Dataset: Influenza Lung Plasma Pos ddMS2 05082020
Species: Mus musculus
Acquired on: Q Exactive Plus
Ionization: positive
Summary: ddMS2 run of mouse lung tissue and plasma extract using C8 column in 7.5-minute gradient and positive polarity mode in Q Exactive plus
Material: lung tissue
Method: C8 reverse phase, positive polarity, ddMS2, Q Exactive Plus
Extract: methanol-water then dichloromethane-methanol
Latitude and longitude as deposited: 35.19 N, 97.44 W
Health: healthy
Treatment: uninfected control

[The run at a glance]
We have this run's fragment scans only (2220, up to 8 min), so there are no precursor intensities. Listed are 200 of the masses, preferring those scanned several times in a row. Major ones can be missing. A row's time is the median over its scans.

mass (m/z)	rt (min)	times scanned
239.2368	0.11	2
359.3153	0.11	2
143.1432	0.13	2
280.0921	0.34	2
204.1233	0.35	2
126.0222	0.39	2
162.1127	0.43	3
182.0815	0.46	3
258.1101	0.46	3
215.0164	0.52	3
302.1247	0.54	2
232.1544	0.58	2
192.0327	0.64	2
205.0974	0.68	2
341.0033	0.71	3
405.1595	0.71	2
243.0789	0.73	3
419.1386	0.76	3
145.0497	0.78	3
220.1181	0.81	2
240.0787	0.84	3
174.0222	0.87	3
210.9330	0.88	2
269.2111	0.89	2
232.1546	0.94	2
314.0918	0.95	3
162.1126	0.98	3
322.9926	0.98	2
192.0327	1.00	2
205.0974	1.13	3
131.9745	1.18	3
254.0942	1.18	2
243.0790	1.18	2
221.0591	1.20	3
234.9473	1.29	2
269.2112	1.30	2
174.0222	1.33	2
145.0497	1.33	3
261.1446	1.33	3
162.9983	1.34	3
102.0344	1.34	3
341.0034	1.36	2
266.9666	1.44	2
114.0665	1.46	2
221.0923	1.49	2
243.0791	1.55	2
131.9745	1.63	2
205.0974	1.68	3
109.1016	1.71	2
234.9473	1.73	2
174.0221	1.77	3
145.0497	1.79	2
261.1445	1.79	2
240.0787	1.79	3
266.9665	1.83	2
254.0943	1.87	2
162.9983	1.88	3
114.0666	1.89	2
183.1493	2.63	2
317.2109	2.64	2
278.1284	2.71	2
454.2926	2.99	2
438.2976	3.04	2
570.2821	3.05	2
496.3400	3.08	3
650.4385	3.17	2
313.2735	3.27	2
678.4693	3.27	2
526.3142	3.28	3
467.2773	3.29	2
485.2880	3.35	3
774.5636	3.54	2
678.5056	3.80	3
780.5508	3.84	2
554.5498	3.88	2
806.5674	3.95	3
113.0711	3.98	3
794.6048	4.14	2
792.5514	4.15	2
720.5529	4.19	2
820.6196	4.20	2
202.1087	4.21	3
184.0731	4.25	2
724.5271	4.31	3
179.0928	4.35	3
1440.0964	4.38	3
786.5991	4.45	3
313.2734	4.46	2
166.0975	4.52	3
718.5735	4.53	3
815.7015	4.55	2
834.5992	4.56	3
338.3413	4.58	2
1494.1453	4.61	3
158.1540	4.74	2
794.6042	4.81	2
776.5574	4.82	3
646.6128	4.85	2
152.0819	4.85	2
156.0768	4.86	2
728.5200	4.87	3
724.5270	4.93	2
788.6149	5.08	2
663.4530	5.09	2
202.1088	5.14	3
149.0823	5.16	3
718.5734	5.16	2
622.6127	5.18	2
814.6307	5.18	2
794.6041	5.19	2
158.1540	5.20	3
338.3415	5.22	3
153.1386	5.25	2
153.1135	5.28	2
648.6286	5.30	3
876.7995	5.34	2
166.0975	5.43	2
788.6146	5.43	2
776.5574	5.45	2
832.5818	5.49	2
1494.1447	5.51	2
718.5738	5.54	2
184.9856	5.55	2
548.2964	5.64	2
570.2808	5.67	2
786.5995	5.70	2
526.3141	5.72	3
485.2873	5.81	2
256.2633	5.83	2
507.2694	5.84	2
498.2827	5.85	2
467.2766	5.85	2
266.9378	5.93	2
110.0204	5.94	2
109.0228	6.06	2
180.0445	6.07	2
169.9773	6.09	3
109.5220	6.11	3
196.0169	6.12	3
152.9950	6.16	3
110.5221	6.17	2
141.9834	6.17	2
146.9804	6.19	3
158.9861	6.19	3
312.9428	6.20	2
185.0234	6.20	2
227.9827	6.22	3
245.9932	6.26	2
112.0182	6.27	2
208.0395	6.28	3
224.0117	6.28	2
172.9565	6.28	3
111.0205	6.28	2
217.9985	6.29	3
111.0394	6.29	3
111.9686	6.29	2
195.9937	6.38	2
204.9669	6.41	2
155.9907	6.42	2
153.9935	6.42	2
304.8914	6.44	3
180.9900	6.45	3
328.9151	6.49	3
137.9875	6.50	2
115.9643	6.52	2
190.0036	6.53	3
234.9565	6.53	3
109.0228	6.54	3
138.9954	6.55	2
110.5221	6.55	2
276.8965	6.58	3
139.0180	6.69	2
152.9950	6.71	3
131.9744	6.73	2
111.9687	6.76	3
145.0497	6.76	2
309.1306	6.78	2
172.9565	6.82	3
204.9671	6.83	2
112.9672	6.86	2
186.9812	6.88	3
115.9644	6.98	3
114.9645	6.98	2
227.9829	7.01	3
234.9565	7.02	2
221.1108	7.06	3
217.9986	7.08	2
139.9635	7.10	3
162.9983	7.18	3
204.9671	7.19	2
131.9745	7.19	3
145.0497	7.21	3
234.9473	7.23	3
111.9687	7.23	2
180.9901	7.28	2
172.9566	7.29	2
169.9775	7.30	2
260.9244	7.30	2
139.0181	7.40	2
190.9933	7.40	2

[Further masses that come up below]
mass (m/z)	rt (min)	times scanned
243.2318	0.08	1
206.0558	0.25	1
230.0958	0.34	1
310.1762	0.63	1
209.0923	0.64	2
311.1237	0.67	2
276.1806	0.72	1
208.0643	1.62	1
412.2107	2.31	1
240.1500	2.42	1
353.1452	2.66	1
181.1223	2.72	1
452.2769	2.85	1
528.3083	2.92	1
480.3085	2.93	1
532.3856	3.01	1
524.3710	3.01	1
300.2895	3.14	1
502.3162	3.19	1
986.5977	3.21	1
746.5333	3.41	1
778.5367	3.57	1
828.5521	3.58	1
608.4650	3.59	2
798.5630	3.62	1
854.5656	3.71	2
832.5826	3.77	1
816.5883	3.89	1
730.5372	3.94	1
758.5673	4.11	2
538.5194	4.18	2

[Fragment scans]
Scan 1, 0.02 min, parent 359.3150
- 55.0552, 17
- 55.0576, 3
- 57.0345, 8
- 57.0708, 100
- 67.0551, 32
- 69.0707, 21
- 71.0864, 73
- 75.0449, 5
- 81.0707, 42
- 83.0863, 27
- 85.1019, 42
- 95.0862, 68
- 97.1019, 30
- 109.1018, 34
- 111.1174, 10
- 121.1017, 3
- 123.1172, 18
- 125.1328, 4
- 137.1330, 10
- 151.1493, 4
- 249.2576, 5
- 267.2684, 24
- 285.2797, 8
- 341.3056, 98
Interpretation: [M+H]+ of MG 18:0, C21H42O4; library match, given at the level the spectrum supports. Class: monoacylglycerol.
Peak assignments: 55.0552 = C4H7+; 57.0345 = C3H5O+; 57.0708 = C4H9+; 67.0551 = C5H7+; 69.0707 = C5H9+; 71.0864 = C5H11+; 75.0449 = C3H7O2+; 81.0707 = C6H9+; 83.0863 = C6H11+; 85.1019 = C6H13+; 95.0862 = C7H11+; 97.1019 = C7H13+; 109.1018 = C8H13+; 111.1174 = C8H15+; 121.1017 = C9H13+; 123.1172 = C9H15+; 125.1328 = C9H17+; 137.1330 = C10H17+; 151.1493 = C11H19+; 285.2797 = C18H37O2+; 341.3056 = C21H41O3+

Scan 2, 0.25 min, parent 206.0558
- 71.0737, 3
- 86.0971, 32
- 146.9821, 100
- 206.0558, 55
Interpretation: Likely Phosphocholine, C[N+](C)(C)CCOP(=O)([O-])O (C5H14NO4P, [M+Na]+). Class: Organic phosphoric acids and derivatives.
Peak assignments: 86.0971 = C5H12N+; 146.9821 = C2H5NaO4P+; 206.0558 = C5H14NNaO4P+ precursor
Candidates for C5H14NO4P [M+Na]+, with the chance of each: Phosphocholine, C[N+](C)(C)CCOP(=O)([O-])O, p=0.90; not listed, p=0.10

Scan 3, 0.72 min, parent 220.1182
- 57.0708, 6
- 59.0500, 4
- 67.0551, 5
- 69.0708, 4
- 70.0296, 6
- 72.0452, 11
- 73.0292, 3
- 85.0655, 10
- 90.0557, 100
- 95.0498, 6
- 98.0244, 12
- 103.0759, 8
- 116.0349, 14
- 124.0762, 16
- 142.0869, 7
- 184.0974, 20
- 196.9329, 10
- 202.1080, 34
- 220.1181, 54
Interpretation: [M+H]+, C9H17NO5, CC(C)(CO)C(O)C(=O)NCCC(=O)O, pantothenic acid [level 2]. Belongs to Organic oxygen compounds / Organooxygen compounds.
Peak assignments: 57.0708 = C4H9+; 59.0500 = C3H7O+; 67.0551 = C5H7+; 69.0708 = C5H9+; 70.0296 = C3H4NO+; 72.0452 = C3H6NO+; 73.0292 = C3H5O2+; 85.0655 = C5H9O+; 90.0557 = C3H8NO2+; 95.0498 = C6H7O+; 98.0244 = C4H4NO2+; 103.0759 = C5H11O2+ (*C(O)C(C)(C)CO); 116.0349 = C4H6NO3+ (*C(=O)NCCC(=O)O); 124.0762 = C7H10NO+; 142.0869 = C7H12NO2+; 184.0974 = C9H14NO3+; 202.1080 = C9H16NO4+; 220.1181 = C9H18NO5+ precursor

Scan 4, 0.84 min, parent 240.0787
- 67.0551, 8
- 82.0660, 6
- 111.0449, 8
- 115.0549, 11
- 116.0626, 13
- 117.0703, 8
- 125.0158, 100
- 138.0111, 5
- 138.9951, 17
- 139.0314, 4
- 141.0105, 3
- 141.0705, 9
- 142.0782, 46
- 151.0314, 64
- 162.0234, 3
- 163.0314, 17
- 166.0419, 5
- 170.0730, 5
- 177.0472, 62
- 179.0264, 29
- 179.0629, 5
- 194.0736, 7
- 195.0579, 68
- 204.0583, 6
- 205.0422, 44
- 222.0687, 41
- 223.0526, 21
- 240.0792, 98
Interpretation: Likely Hydroxynorketamine, NC1(c2ccccc2Cl)CCCC(O)C1=O (C12H14ClNO2, [M+H]+). Class: Benzene and substituted derivatives.
Peak assignments: 67.0551 = C5H7+; 82.0660 = C5H8N+; 111.0449 = C6H7O2+; 115.0549 = C9H7+; 116.0626 = C9H8+•; 117.0703 = C9H9+; 125.0158 = C7H6Cl+ chlorobenzyl; 138.0111 = C7H5ClN+; 138.9951 = C7H4ClO+; 141.0705 = C11H9+; 142.0782 = C11H10+•; 151.0314 = C9H8Cl+; 163.0314 = C10H8Cl+; 166.0419 = C9H9ClN+; 177.0472 = C11H10Cl+; 179.0264 = C10H8ClO+; 179.0629 = C11H12Cl+; 194.0736 = C11H13ClN+; 195.0579 = C11H12ClO+; 204.0583 = C12H11ClN+; 205.0422 = C12H10ClO+; 222.0687 = C12H13ClNO+; 223.0526 = C12H12ClO2+; 240.0792 = C12H15ClNO2+ precursor
Candidates for C12H14ClNO2 [M+H]+, with the chance of each: Hydroxynorketamine, NC1(c2ccccc2Cl)CCCC(O)C1=O, p=0.72; 2-amino-2-(2-chlorophenyl)-5-hydroxycyclohexan-1-one, NC1(c2ccccc2Cl)CCC(O)CC1=O, p=0.05; not listed, p=0.23

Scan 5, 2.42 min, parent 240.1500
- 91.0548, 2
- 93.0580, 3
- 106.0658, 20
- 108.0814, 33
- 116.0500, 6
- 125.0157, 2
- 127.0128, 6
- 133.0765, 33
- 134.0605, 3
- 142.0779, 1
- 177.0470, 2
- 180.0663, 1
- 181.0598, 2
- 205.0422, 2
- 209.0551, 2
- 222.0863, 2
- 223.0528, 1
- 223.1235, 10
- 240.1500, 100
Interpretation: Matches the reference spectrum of Ditolylguanidine. Formula C15H17N3, ion [M+H]+, structure c1cccc(C)c1NC(N)=Nc1ccccc1C. Compound class: Benzenoids > Benzene and substituted derivatives.
Peak assignments: 91.0548 = C7H7+ (*c1ccccc1C); 106.0658 = C7H8N+ (*Nc1ccccc1C); 108.0814 = C7H10N+ (*Nc1ccccc1C); 116.0500 = C8H6N+; 133.0765 = C8H9N2+ (*C(N)=Nc1ccccc1C); 223.1235 = C15H15N2+; 240.1500 = C15H18N3+ precursor

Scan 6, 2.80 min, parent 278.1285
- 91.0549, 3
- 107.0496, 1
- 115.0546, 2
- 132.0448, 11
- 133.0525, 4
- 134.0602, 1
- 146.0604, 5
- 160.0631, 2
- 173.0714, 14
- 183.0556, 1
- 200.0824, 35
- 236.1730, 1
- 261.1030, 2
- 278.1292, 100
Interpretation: Formula C17H15N3O, ion [M+H]+. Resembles Coelenteramine (Nc1ncc(-c2ccc(O)cc2)nc1Cc1ccccc1) but not peak for peak; possibly an isomer. (Phenols).
Peak assignments: 132.0448 = C8H6NO+; 146.0604 = C9H8NO+; 173.0714 = C10H9N2O+; 200.0824 = C11H10N3O+; 261.1030 = C17H13N2O+; 278.1292 = C17H16N3O+ precursor

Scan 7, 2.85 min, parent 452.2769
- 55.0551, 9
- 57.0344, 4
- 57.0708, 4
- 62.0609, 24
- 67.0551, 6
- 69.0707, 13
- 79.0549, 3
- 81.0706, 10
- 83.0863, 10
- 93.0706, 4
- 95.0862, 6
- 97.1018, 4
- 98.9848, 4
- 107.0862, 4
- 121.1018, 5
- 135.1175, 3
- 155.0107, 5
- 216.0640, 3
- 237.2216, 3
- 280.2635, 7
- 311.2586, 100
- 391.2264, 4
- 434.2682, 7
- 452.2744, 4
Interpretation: [M+H]+ of LPE 16:1, C21H42NO7P (rule-based lipid annotation).
Peak assignments: 55.0551 = C4H7+; 62.0609 = C2H8NO+; 67.0551 = C5H7+; 69.0707 = C5H9+; 81.0706 = C6H9+; 83.0863 = C6H11+; 95.0862 = C7H11+; 98.9848 = H4O4P+; 121.1018 = C9H13+; 155.0107 = C3H8O5P+; 311.2586 = C19H35O3+; 391.2264 = C19H36O6P+; 434.2682 = C21H41NO6P+; 452.2744 = C21H43NO7P+ precursor

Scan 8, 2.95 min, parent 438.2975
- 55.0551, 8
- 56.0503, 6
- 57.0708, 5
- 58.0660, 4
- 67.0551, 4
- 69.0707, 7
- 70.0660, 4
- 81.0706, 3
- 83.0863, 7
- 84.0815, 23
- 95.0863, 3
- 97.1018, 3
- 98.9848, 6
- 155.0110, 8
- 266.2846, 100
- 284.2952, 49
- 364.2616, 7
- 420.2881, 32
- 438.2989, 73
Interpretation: Lipid LPE O-16:1 (C21H44NO6P, [M+H]+), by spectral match. Belongs to ether lysophosphatidylethanolamine.
Peak assignments: 81.0706 = C6H9+; 83.0863 = C6H11+; 84.0815 = C5H10N+; 95.0863 = C7H11+; 97.1018 = C7H13+; 98.9848 = H4O4P+; 155.0110 = C3H8O5P+; 266.2846 = C18H36N+; 284.2952 = C18H38NO+; 364.2616 = C18H39NO4P+; 420.2881 = C21H43NO5P+; 438.2989 = C21H45NO6P+ precursor

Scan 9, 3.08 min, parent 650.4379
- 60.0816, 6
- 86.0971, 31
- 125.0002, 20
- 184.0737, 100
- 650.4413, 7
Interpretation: Probably PC 25:1;O, C33H65NO9P, as [M]+.
Peak assignments: 60.0816 = C3H10N+; 86.0971 = C5H12N+; 125.0002 = C2H6O4P+; 184.0737 = C5H15NO4P+; 650.4413 = C33H65NO9P+ precursor

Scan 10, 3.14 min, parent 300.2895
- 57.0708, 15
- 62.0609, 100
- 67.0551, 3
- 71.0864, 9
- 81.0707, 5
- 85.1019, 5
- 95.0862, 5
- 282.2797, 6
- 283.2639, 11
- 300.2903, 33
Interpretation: [M+H]+, C18H37NO2, CCCCCCCCCCCCCCCC(=O)NCCO, Palmitoylethanolamide [level 2] Branching and double-bond position are not determined by this spectrum. Belongs to Organic acids and derivatives / Carboximidic acids and derivatives.
Peak assignments: 57.0708 = C4H9+; 62.0609 = C2H8NO+; 67.0551 = C5H7+; 71.0864 = C5H11+; 81.0707 = C6H9+; 85.1019 = C6H13+; 95.0862 = C7H11+; 282.2797 = C18H36NO+; 283.2639 = C18H35O2+; 300.2903 = C18H38NO2+ precursor

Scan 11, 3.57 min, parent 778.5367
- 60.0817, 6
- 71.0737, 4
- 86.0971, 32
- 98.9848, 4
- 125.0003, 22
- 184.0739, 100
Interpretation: PC 36:6, C44H76NO8P, [M+H]+; phosphatidylcholine by its class-specific fragments.
Peak assignments: 60.0817 = C3H10N+; 86.0971 = C5H12N+; 125.0003 = C2H6O4P+; 184.0739 = C5H15NO4P+

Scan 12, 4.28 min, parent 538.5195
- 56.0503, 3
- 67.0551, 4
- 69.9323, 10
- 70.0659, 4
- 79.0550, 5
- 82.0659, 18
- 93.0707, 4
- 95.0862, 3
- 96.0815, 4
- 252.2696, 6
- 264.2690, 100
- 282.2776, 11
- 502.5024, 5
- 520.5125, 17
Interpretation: Level 3: C34H67NO3 | [M+H]+ | Cer 18:1;O2/16:0 or isomer. Class: ceramide.
Peak assignments: 56.0503 = C3H6N+; 67.0551 = C5H7+; 82.0659 = C5H8N+; 93.0707 = C7H9+; 95.0862 = C7H11+; 252.2696 = C17H34N+; 264.2690 = C18H34N+

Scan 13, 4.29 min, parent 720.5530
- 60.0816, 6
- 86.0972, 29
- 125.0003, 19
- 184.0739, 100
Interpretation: [M+H]+ of PC 31:0, C39H78NO8P (rule-based lipid annotation).
Peak assignments: 60.0816 = C3H10N+; 86.0972 = C5H12N+; 125.0003 = C2H6O4P+; 184.0739 = C5H15NO4P+

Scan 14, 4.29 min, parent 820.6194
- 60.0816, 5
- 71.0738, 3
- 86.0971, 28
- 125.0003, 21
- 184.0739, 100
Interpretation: ether phosphatidylcholine; PC O-40:6; C48H86NO7P; [M+H]+.
Peak assignments: 60.0816 = C3H10N+; 86.0971 = C5H12N+; 125.0003 = C2H6O4P+; 184.0739 = C5H15NO4P+

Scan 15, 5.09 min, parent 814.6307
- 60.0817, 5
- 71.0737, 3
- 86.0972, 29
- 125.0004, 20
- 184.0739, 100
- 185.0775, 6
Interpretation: phosphatidylcholine; PC 38:2; C46H88NO8P; [M+H]+.
Peak assignments: 60.0817 = C3H10N+; 86.0972 = C5H12N+; 125.0004 = C2H6O4P+; 184.0739 = C5H15NO4P+

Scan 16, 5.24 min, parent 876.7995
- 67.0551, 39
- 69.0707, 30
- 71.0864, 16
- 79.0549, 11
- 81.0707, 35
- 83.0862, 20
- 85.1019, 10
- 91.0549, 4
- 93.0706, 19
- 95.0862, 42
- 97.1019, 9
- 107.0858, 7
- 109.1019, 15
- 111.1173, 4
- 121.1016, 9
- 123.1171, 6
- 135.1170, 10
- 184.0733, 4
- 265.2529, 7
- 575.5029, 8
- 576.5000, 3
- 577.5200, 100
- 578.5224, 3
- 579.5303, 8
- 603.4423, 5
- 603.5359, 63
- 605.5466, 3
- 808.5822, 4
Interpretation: triacylglycerol; TG 52:2; C55H102O6; [M+NH4]+.
Peak assignments: 67.0551 = C5H7+; 69.0707 = C5H9+; 71.0864 = C5H11+; 79.0549 = C6H7+; 81.0707 = C6H9+; 83.0862 = C6H11+; 85.1019 = C6H13+; 93.0706 = C7H9+; 95.0862 = C7H11+; 97.1019 = C7H13+; 107.0858 = C8H11+; 109.1019 = C8H13+; 121.1016 = C9H13+; 123.1171 = C9H15+; 135.1170 = C10H15+; 577.5200 = C37H69O4+; 603.5359 = C39H71O4+

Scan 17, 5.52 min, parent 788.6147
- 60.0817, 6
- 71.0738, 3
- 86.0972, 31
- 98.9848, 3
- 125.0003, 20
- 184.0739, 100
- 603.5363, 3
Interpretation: Fragments are those of a phosphatidylcholine. Mass fits PC 36:1, C44H86NO8P, as [M+H]+. Only the total of carbons and double bonds is known.
Peak assignments: 60.0817 = C3H10N+; 86.0972 = C5H12N+; 125.0003 = C2H6O4P+; 184.0739 = C5H15NO4P+

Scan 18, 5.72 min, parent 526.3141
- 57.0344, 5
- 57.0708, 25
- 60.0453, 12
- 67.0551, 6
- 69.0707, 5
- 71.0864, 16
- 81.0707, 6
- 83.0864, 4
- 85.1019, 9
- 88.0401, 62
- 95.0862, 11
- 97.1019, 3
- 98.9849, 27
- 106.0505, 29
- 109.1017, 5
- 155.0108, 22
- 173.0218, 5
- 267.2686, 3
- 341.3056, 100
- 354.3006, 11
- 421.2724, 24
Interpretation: [M+H]+ of LPS 18:0, C24H48NO9P.
Peak assignments: 57.0344 = C3H5O+; 57.0708 = C4H9+; 60.0453 = C2H6NO+; 67.0551 = C5H7+; 69.0707 = C5H9+; 71.0864 = C5H11+; 81.0707 = C6H9+; 83.0864 = C6H11+; 85.1019 = C6H13+; 88.0401 = C3H6NO2+; 95.0862 = C7H11+; 98.9849 = H4O4P+; 106.0505 = C3H8NO3+; 109.1017 = C8H13+; 155.0108 = C3H8O5P+; 173.0218 = C3H10O6P+; 341.3056 = C21H41O3+; 421.2724 = C21H42O6P+

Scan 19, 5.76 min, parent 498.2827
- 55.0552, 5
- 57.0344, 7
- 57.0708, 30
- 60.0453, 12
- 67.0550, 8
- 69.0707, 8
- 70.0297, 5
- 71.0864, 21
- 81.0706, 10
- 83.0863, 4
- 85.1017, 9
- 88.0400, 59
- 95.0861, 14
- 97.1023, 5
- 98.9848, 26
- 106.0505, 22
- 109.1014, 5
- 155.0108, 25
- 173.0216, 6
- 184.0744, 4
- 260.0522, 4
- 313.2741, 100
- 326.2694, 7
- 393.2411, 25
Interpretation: [M+H]+ of LPS 16:0, C22H44NO9P.
Peak assignments: 55.0552 = C4H7+; 57.0344 = C3H5O+; 57.0708 = C4H9+; 60.0453 = C2H6NO+; 67.0550 = C5H7+; 69.0707 = C5H9+; 70.0297 = C3H4NO+; 71.0864 = C5H11+; 81.0706 = C6H9+; 83.0863 = C6H11+; 85.1017 = C6H13+; 88.0400 = C3H6NO2+; 95.0861 = C7H11+; 97.1023 = C7H13+; 98.9848 = H4O4P+; 106.0505 = C3H8NO3+; 109.1014 = C8H13+; 155.0108 = C3H8O5P+; 173.0216 = C3H10O6P+; 184.0744 = C5H15NO4P+; 313.2741 = C19H37O3+; 326.2694 = C19H36NO3+; 393.2411 = C19H38O6P+

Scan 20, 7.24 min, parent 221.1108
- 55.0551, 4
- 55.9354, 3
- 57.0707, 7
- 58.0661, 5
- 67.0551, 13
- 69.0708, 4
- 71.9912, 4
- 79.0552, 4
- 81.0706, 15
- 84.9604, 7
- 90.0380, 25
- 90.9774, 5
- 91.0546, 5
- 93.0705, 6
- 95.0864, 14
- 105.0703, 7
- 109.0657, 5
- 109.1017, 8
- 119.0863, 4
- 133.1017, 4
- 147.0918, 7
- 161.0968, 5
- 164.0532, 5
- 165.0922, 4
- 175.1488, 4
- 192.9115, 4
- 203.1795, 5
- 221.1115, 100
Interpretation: [M+H]+ of C12H16N2S: Xylazine, Cc1cccc(C)c1NC1=NCCCS1. Class: Benzene and substituted derivatives.
Peak assignments: 55.0551 = C4H7+; 57.0707 = C4H9+; 58.0661 = C3H8N+; 67.0551 = C5H7+; 69.0708 = C5H9+; 71.9912 = C2H2NS+; 79.0552 = C6H7+; 81.0706 = C6H9+; 90.0380 = C3H8NS+; 91.0546 = C7H7+; 93.0705 = C7H9+; 95.0864 = C7H11+; 105.0703 = C8H9+ (*c1c(C)cccc1C); 109.1017 = C8H13+; 119.0863 = C9H11+; 133.1017 = C10H13+; 147.0918 = C9H11N2+; 164.0532 = C9H10NS+; 221.1115 = C12H17N2S+ precursor
Candidates for C12H16N2S [M+H]+, with the chance of each: Xylazine, Cc1cccc(C)c1NC1=NCCCS1, p=0.91; not listed, p=0.09

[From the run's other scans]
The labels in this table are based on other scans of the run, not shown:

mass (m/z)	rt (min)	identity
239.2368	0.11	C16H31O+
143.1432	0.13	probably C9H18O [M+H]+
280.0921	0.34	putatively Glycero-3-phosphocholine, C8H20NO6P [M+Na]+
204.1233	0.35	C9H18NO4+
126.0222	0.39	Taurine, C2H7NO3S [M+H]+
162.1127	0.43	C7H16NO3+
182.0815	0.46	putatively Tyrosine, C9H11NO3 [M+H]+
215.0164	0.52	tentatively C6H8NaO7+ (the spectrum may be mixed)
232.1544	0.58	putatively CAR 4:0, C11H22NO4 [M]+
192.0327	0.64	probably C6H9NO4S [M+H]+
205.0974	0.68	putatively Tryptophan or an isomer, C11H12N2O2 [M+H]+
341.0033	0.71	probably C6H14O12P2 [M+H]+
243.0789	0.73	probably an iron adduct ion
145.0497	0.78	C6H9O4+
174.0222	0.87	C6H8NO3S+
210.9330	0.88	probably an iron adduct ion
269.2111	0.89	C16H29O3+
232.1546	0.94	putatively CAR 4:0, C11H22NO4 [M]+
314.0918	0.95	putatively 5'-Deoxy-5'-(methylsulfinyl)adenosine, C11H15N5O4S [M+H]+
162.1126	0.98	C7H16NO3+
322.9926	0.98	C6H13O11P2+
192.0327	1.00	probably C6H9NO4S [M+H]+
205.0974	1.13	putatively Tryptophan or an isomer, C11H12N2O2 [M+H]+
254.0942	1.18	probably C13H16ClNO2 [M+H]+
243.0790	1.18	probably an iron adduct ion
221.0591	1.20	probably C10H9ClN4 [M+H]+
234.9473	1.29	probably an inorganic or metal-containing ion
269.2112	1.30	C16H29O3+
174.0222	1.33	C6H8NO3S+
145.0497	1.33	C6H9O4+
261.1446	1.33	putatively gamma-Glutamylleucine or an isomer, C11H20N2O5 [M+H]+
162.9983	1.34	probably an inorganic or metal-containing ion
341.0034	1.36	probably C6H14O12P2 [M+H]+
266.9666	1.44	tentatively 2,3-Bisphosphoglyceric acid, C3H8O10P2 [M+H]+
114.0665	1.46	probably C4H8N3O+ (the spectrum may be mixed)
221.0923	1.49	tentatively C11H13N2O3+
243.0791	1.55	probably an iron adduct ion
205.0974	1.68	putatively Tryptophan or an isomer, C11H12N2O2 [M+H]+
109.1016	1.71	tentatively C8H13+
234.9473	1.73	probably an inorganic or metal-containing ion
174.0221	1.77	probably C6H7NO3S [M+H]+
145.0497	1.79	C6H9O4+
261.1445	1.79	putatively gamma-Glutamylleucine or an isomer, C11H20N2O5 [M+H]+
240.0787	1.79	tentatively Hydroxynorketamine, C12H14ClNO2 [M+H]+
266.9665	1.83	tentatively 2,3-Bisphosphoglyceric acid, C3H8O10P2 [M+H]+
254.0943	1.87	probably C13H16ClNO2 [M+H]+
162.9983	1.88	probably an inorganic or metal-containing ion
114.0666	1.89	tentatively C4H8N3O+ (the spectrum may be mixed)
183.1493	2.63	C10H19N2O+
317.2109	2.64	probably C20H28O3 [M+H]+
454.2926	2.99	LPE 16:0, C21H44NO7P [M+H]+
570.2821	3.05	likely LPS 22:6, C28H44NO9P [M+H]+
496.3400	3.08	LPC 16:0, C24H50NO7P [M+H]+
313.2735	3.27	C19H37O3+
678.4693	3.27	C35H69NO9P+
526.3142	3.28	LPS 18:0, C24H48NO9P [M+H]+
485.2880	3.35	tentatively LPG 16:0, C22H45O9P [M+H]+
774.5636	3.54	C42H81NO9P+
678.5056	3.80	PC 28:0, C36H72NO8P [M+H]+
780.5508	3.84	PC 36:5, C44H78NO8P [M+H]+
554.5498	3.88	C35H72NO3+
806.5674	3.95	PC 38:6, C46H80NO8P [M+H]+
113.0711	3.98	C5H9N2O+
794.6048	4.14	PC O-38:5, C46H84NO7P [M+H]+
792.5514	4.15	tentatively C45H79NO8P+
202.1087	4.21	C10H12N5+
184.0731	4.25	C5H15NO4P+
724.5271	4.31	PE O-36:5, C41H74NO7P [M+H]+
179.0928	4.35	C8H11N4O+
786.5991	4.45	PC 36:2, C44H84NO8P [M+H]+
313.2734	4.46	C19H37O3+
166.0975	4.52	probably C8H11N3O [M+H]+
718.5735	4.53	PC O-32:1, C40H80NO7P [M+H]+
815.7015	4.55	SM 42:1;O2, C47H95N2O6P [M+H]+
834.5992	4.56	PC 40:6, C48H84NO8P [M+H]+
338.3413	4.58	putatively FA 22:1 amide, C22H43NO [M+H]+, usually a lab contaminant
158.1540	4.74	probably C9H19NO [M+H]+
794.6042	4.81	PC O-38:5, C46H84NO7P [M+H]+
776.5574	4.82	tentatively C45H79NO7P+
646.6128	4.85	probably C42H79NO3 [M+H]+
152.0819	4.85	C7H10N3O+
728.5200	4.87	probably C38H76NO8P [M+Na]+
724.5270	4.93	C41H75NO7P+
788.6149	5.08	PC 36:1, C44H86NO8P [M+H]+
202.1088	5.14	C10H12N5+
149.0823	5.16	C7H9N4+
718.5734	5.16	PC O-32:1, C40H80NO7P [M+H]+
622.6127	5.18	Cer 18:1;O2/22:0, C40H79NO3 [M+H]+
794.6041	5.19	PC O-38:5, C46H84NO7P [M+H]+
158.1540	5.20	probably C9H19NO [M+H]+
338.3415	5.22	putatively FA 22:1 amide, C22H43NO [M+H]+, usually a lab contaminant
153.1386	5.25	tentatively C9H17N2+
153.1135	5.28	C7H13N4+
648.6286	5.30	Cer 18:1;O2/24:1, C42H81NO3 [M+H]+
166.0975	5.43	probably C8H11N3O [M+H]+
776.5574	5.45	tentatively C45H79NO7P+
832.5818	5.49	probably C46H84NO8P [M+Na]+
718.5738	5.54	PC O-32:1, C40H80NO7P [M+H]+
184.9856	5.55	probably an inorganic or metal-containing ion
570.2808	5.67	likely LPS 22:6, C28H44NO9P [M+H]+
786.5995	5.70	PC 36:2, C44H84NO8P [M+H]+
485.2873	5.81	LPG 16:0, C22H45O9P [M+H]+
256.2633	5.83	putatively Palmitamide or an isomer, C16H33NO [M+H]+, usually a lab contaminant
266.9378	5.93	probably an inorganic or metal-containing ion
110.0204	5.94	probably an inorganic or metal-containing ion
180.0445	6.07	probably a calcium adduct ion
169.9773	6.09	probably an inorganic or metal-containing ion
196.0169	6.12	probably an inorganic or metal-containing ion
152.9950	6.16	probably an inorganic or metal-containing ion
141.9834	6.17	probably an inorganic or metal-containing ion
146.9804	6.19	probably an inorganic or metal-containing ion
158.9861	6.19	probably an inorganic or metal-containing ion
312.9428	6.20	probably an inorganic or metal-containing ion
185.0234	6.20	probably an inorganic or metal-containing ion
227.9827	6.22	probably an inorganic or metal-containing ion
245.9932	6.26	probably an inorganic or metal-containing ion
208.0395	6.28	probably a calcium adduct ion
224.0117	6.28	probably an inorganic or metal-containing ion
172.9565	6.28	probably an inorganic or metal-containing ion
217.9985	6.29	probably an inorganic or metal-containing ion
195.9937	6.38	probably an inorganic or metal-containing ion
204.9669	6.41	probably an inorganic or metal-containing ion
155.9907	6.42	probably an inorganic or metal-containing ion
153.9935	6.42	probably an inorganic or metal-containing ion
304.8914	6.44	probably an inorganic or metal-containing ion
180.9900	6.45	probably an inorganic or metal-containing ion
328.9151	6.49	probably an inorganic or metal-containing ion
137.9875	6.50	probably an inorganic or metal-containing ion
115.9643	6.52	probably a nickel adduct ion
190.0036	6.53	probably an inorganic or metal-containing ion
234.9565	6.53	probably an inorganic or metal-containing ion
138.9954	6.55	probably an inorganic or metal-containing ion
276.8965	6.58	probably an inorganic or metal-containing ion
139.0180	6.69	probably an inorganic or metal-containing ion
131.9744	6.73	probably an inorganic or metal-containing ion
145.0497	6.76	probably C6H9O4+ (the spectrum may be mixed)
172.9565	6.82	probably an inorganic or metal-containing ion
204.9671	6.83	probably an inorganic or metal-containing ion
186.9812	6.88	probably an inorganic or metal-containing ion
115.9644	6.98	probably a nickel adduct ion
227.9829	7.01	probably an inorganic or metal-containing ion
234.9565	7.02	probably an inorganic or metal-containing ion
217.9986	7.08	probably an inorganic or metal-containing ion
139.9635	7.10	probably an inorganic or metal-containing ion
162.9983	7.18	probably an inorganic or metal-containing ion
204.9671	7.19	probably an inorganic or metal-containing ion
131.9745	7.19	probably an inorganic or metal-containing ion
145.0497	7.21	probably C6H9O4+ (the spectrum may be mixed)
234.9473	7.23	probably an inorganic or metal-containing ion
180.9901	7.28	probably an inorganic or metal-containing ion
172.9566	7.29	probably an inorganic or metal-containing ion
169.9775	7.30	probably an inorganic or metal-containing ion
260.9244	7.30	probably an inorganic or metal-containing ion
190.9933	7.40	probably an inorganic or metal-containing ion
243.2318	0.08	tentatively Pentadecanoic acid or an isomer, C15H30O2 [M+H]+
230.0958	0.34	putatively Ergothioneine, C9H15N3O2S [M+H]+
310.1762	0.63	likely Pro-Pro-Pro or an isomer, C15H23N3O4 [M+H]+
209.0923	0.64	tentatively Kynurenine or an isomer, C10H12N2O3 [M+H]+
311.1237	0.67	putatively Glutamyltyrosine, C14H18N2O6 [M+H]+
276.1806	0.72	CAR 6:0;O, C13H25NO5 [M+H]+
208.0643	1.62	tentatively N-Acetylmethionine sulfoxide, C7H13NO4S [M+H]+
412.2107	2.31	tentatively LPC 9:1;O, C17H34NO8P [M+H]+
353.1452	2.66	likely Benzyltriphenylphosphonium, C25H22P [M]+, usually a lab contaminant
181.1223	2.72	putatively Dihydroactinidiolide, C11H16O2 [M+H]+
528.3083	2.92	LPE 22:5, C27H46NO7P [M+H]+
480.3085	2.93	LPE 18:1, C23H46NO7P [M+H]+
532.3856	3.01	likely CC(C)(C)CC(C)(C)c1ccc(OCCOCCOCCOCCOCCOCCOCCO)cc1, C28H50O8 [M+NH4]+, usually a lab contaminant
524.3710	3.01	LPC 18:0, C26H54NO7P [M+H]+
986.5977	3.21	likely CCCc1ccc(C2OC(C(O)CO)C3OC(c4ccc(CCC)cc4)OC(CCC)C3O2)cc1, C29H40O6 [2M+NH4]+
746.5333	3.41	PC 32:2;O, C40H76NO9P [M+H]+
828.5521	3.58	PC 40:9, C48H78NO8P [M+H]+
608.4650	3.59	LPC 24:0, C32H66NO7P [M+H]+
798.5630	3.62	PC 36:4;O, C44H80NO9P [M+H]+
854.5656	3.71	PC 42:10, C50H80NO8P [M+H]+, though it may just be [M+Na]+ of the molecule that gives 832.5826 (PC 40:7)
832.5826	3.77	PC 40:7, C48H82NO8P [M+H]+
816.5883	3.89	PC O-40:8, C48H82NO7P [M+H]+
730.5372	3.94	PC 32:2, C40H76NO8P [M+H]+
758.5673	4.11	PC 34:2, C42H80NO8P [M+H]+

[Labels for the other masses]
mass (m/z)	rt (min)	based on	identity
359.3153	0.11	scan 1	putatively MG 18:0, C21H42O4 [M+H]+
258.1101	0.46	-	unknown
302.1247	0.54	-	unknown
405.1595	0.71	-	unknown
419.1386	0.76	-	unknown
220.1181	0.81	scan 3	putatively pantothenic acid, C9H17NO5 [M+H]+
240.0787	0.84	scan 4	likely Hydroxynorketamine, C12H14ClNO2 [M+H]+
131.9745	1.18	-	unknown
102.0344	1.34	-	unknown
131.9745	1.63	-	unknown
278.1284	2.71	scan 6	tentatively Coelenteramine or an isomer, C17H15N3O [M+H]+
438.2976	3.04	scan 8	putatively LPE O-16:1, C21H44NO6P [M+H]+
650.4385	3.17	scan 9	likely PC 25:1;O, C33H65NO9P [M]+
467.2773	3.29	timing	probably [M+H-H2O]+ of the molecule that gives 485.2880 (tentatively LPG 16:0)
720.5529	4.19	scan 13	PC 31:0, C39H78NO8P [M+H]+
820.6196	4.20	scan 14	PC O-40:6, C48H86NO7P [M+H]+
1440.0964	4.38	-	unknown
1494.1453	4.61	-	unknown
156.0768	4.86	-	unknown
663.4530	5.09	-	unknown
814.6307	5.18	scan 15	PC 38:2, C46H88NO8P [M+H]+
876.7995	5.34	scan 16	TG 52:2, C55H102O6 [M+NH4]+
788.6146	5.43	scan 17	PC 36:1, C44H86NO8P [M+H]+
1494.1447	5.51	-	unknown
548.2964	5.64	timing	probably [M+Na]+ of the molecule that gives 526.3141 (LPS 18:0)
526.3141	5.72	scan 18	LPS 18:0, C24H48NO9P [M+H]+
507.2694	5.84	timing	probably [M+Na]+ of the molecule that gives 485.2873 (LPG 16:0)
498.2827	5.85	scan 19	LPS 16:0, C22H44NO9P [M+H]+
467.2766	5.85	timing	probably [M+H-H2O]+ of the molecule that gives 485.2873 (LPG 16:0)
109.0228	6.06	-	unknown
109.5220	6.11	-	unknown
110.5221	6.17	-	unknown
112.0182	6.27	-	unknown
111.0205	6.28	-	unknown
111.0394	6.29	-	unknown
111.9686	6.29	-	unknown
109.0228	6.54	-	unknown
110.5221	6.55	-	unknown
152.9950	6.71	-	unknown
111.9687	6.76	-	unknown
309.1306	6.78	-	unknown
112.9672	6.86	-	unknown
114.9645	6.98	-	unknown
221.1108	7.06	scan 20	Xylazine, C12H16N2S [M+H]+
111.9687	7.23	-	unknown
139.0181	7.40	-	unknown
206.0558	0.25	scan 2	likely Phosphocholine, C5H14NO4P [M+Na]+
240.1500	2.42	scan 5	putatively Ditolylguanidine, C15H17N3 [M+H]+, usually a lab contaminant
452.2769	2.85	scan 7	LPE 16:1, C21H42NO7P [M+H]+
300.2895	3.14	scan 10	putatively Palmitoylethanolamide or an isomer, C18H37NO2 [M+H]+
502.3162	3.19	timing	probably [M+NH4]+ of the molecule that gives 986.5977 (C29H40O6)
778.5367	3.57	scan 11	PC 36:6, C44H76NO8P [M+H]+
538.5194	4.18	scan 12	tentatively Cer 18:1;O2/16:0 or an isomer, C34H67NO3 [M+H]+

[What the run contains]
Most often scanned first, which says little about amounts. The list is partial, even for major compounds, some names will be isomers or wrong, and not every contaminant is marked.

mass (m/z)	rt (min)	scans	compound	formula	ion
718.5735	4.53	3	PC O-32:1	C40H80NO7P	[M+H]+
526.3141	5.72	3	LPS 18:0	C24H48NO9P	[M+H]+
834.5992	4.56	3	PC 40:6	C48H84NO8P	[M+H]+
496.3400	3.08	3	LPC 16:0	C24H50NO7P	[M+H]+
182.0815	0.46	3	putatively Tyrosine	C9H11NO3	[M+H]+
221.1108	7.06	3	Xylazine	C12H16N2S	[M+H]+
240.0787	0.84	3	likely Hydroxynorketamine	C12H14ClNO2	[M+H]+
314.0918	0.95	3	putatively 5'-Deoxy-5'-(methylsulfinyl)adenosine	C11H15N5O4S	[M+H]+
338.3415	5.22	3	putatively FA 22:1 amide, usually a lab contaminant	C22H43NO	[M+H]+
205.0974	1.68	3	putatively Tryptophan or an isomer	C11H12N2O2	[M+H]+
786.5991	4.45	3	PC 36:2	C44H84NO8P	[M+H]+
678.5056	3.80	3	PC 28:0	C36H72NO8P	[M+H]+
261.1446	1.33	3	putatively gamma-Glutamylleucine or an isomer	C11H20N2O5	[M+H]+
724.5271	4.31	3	PE O-36:5	C41H74NO7P	[M+H]+
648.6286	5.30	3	Cer 18:1;O2/24:1	C42H81NO3	[M+H]+
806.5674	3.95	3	PC 38:6	C46H80NO8P	[M+H]+
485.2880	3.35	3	tentatively LPG 16:0	C22H45O9P	[M+H]+
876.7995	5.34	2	TG 52:2	C55H102O6	[M+NH4]+
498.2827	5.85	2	LPS 16:0	C22H44NO9P	[M+H]+
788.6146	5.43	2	PC 36:1	C44H86NO8P	[M+H]+
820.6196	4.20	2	PC O-40:6	C48H86NO7P	[M+H]+
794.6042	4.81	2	PC O-38:5	C46H84NO7P	[M+H]+
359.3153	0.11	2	putatively MG 18:0	C21H42O4	[M+H]+
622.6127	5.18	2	Cer 18:1;O2/22:0	C40H79NO3	[M+H]+
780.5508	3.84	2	PC 36:5	C44H78NO8P	[M+H]+
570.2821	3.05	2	likely LPS 22:6	C28H44NO9P	[M+H]+
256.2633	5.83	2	putatively Palmitamide or an isomer, usually a lab contaminant	C16H33NO	[M+H]+
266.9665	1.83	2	tentatively 2,3-Bisphosphoglyceric acid	C3H8O10P2	[M+H]+
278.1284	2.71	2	tentatively Coelenteramine or an isomer	C17H15N3O	[M+H]+
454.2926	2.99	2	LPE 16:0	C21H44NO7P	[M+H]+
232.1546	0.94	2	putatively CAR 4:0	C11H22NO4	[M]+
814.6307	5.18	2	PC 38:2	C46H88NO8P	[M+H]+
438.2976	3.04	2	putatively LPE O-16:1	C21H44NO6P	[M+H]+
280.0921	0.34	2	putatively Glycero-3-phosphocholine	C8H20NO6P	[M+Na]+
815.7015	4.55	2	SM 42:1;O2	C47H95N2O6P	[M+H]+
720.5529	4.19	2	PC 31:0	C39H78NO8P	[M+H]+
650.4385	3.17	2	likely PC 25:1;O	C33H65NO9P	[M]+
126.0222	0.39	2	Taurine	C2H7NO3S	[M+H]+
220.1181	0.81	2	putatively pantothenic acid	C9H17NO5	[M+H]+
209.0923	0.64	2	tentatively Kynurenine or an isomer	C10H12N2O3	[M+H]+
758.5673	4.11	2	PC 34:2	C42H80NO8P	[M+H]+
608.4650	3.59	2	LPC 24:0	C32H66NO7P	[M+H]+
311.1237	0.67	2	putatively Glutamyltyrosine	C14H18N2O6	[M+H]+
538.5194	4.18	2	tentatively Cer 18:1;O2/16:0 or an isomer	C34H67NO3	[M+H]+
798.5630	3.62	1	PC 36:4;O	C44H80NO9P	[M+H]+
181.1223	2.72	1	putatively Dihydroactinidiolide	C11H16O2	[M+H]+
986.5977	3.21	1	likely CCCc1ccc(C2OC(C(O)CO)C3OC(c4ccc(CCC)cc4)OC(CCC)C3O2)cc1	C29H40O6	[2M+NH4]+
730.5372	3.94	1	PC 32:2	C40H76NO8P	[M+H]+
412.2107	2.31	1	tentatively LPC 9:1;O	C17H34NO8P	[M+H]+
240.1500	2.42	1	putatively Ditolylguanidine, usually a lab contaminant	C15H17N3	[M+H]+
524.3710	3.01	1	LPC 18:0	C26H54NO7P	[M+H]+
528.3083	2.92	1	LPE 22:5	C27H46NO7P	[M+H]+
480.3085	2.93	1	LPE 18:1	C23H46NO7P	[M+H]+
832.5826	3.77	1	PC 40:7	C48H82NO8P	[M+H]+
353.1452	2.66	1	likely Benzyltriphenylphosphonium, usually a lab contaminant	C25H22P	[M]+
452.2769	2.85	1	LPE 16:1	C21H42NO7P	[M+H]+
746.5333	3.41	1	PC 32:2;O	C40H76NO9P	[M+H]+
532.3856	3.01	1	likely CC(C)(C)CC(C)(C)c1ccc(OCCOCCOCCOCCOCCOCCOCCO)cc1, usually a lab contaminant	C28H50O8	[M+NH4]+
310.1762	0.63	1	likely Pro-Pro-Pro or an isomer	C15H23N3O4	[M+H]+
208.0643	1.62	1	tentatively N-Acetylmethionine sulfoxide	C7H13NO4S	[M+H]+
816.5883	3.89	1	PC O-40:8	C48H82NO7P	[M+H]+
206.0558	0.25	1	likely Phosphocholine	C5H14NO4P	[M+Na]+
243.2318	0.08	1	tentatively Pentadecanoic acid or an isomer	C15H30O2	[M+H]+
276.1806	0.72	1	CAR 6:0;O	C13H25NO5	[M+H]+
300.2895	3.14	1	putatively Palmitoylethanolamide or an isomer	C18H37NO2	[M+H]+
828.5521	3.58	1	PC 40:9	C48H78NO8P	[M+H]+
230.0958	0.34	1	putatively Ergothioneine	C9H15N3O2S	[M+H]+
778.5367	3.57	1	PC 36:6	C44H76NO8P	[M+H]+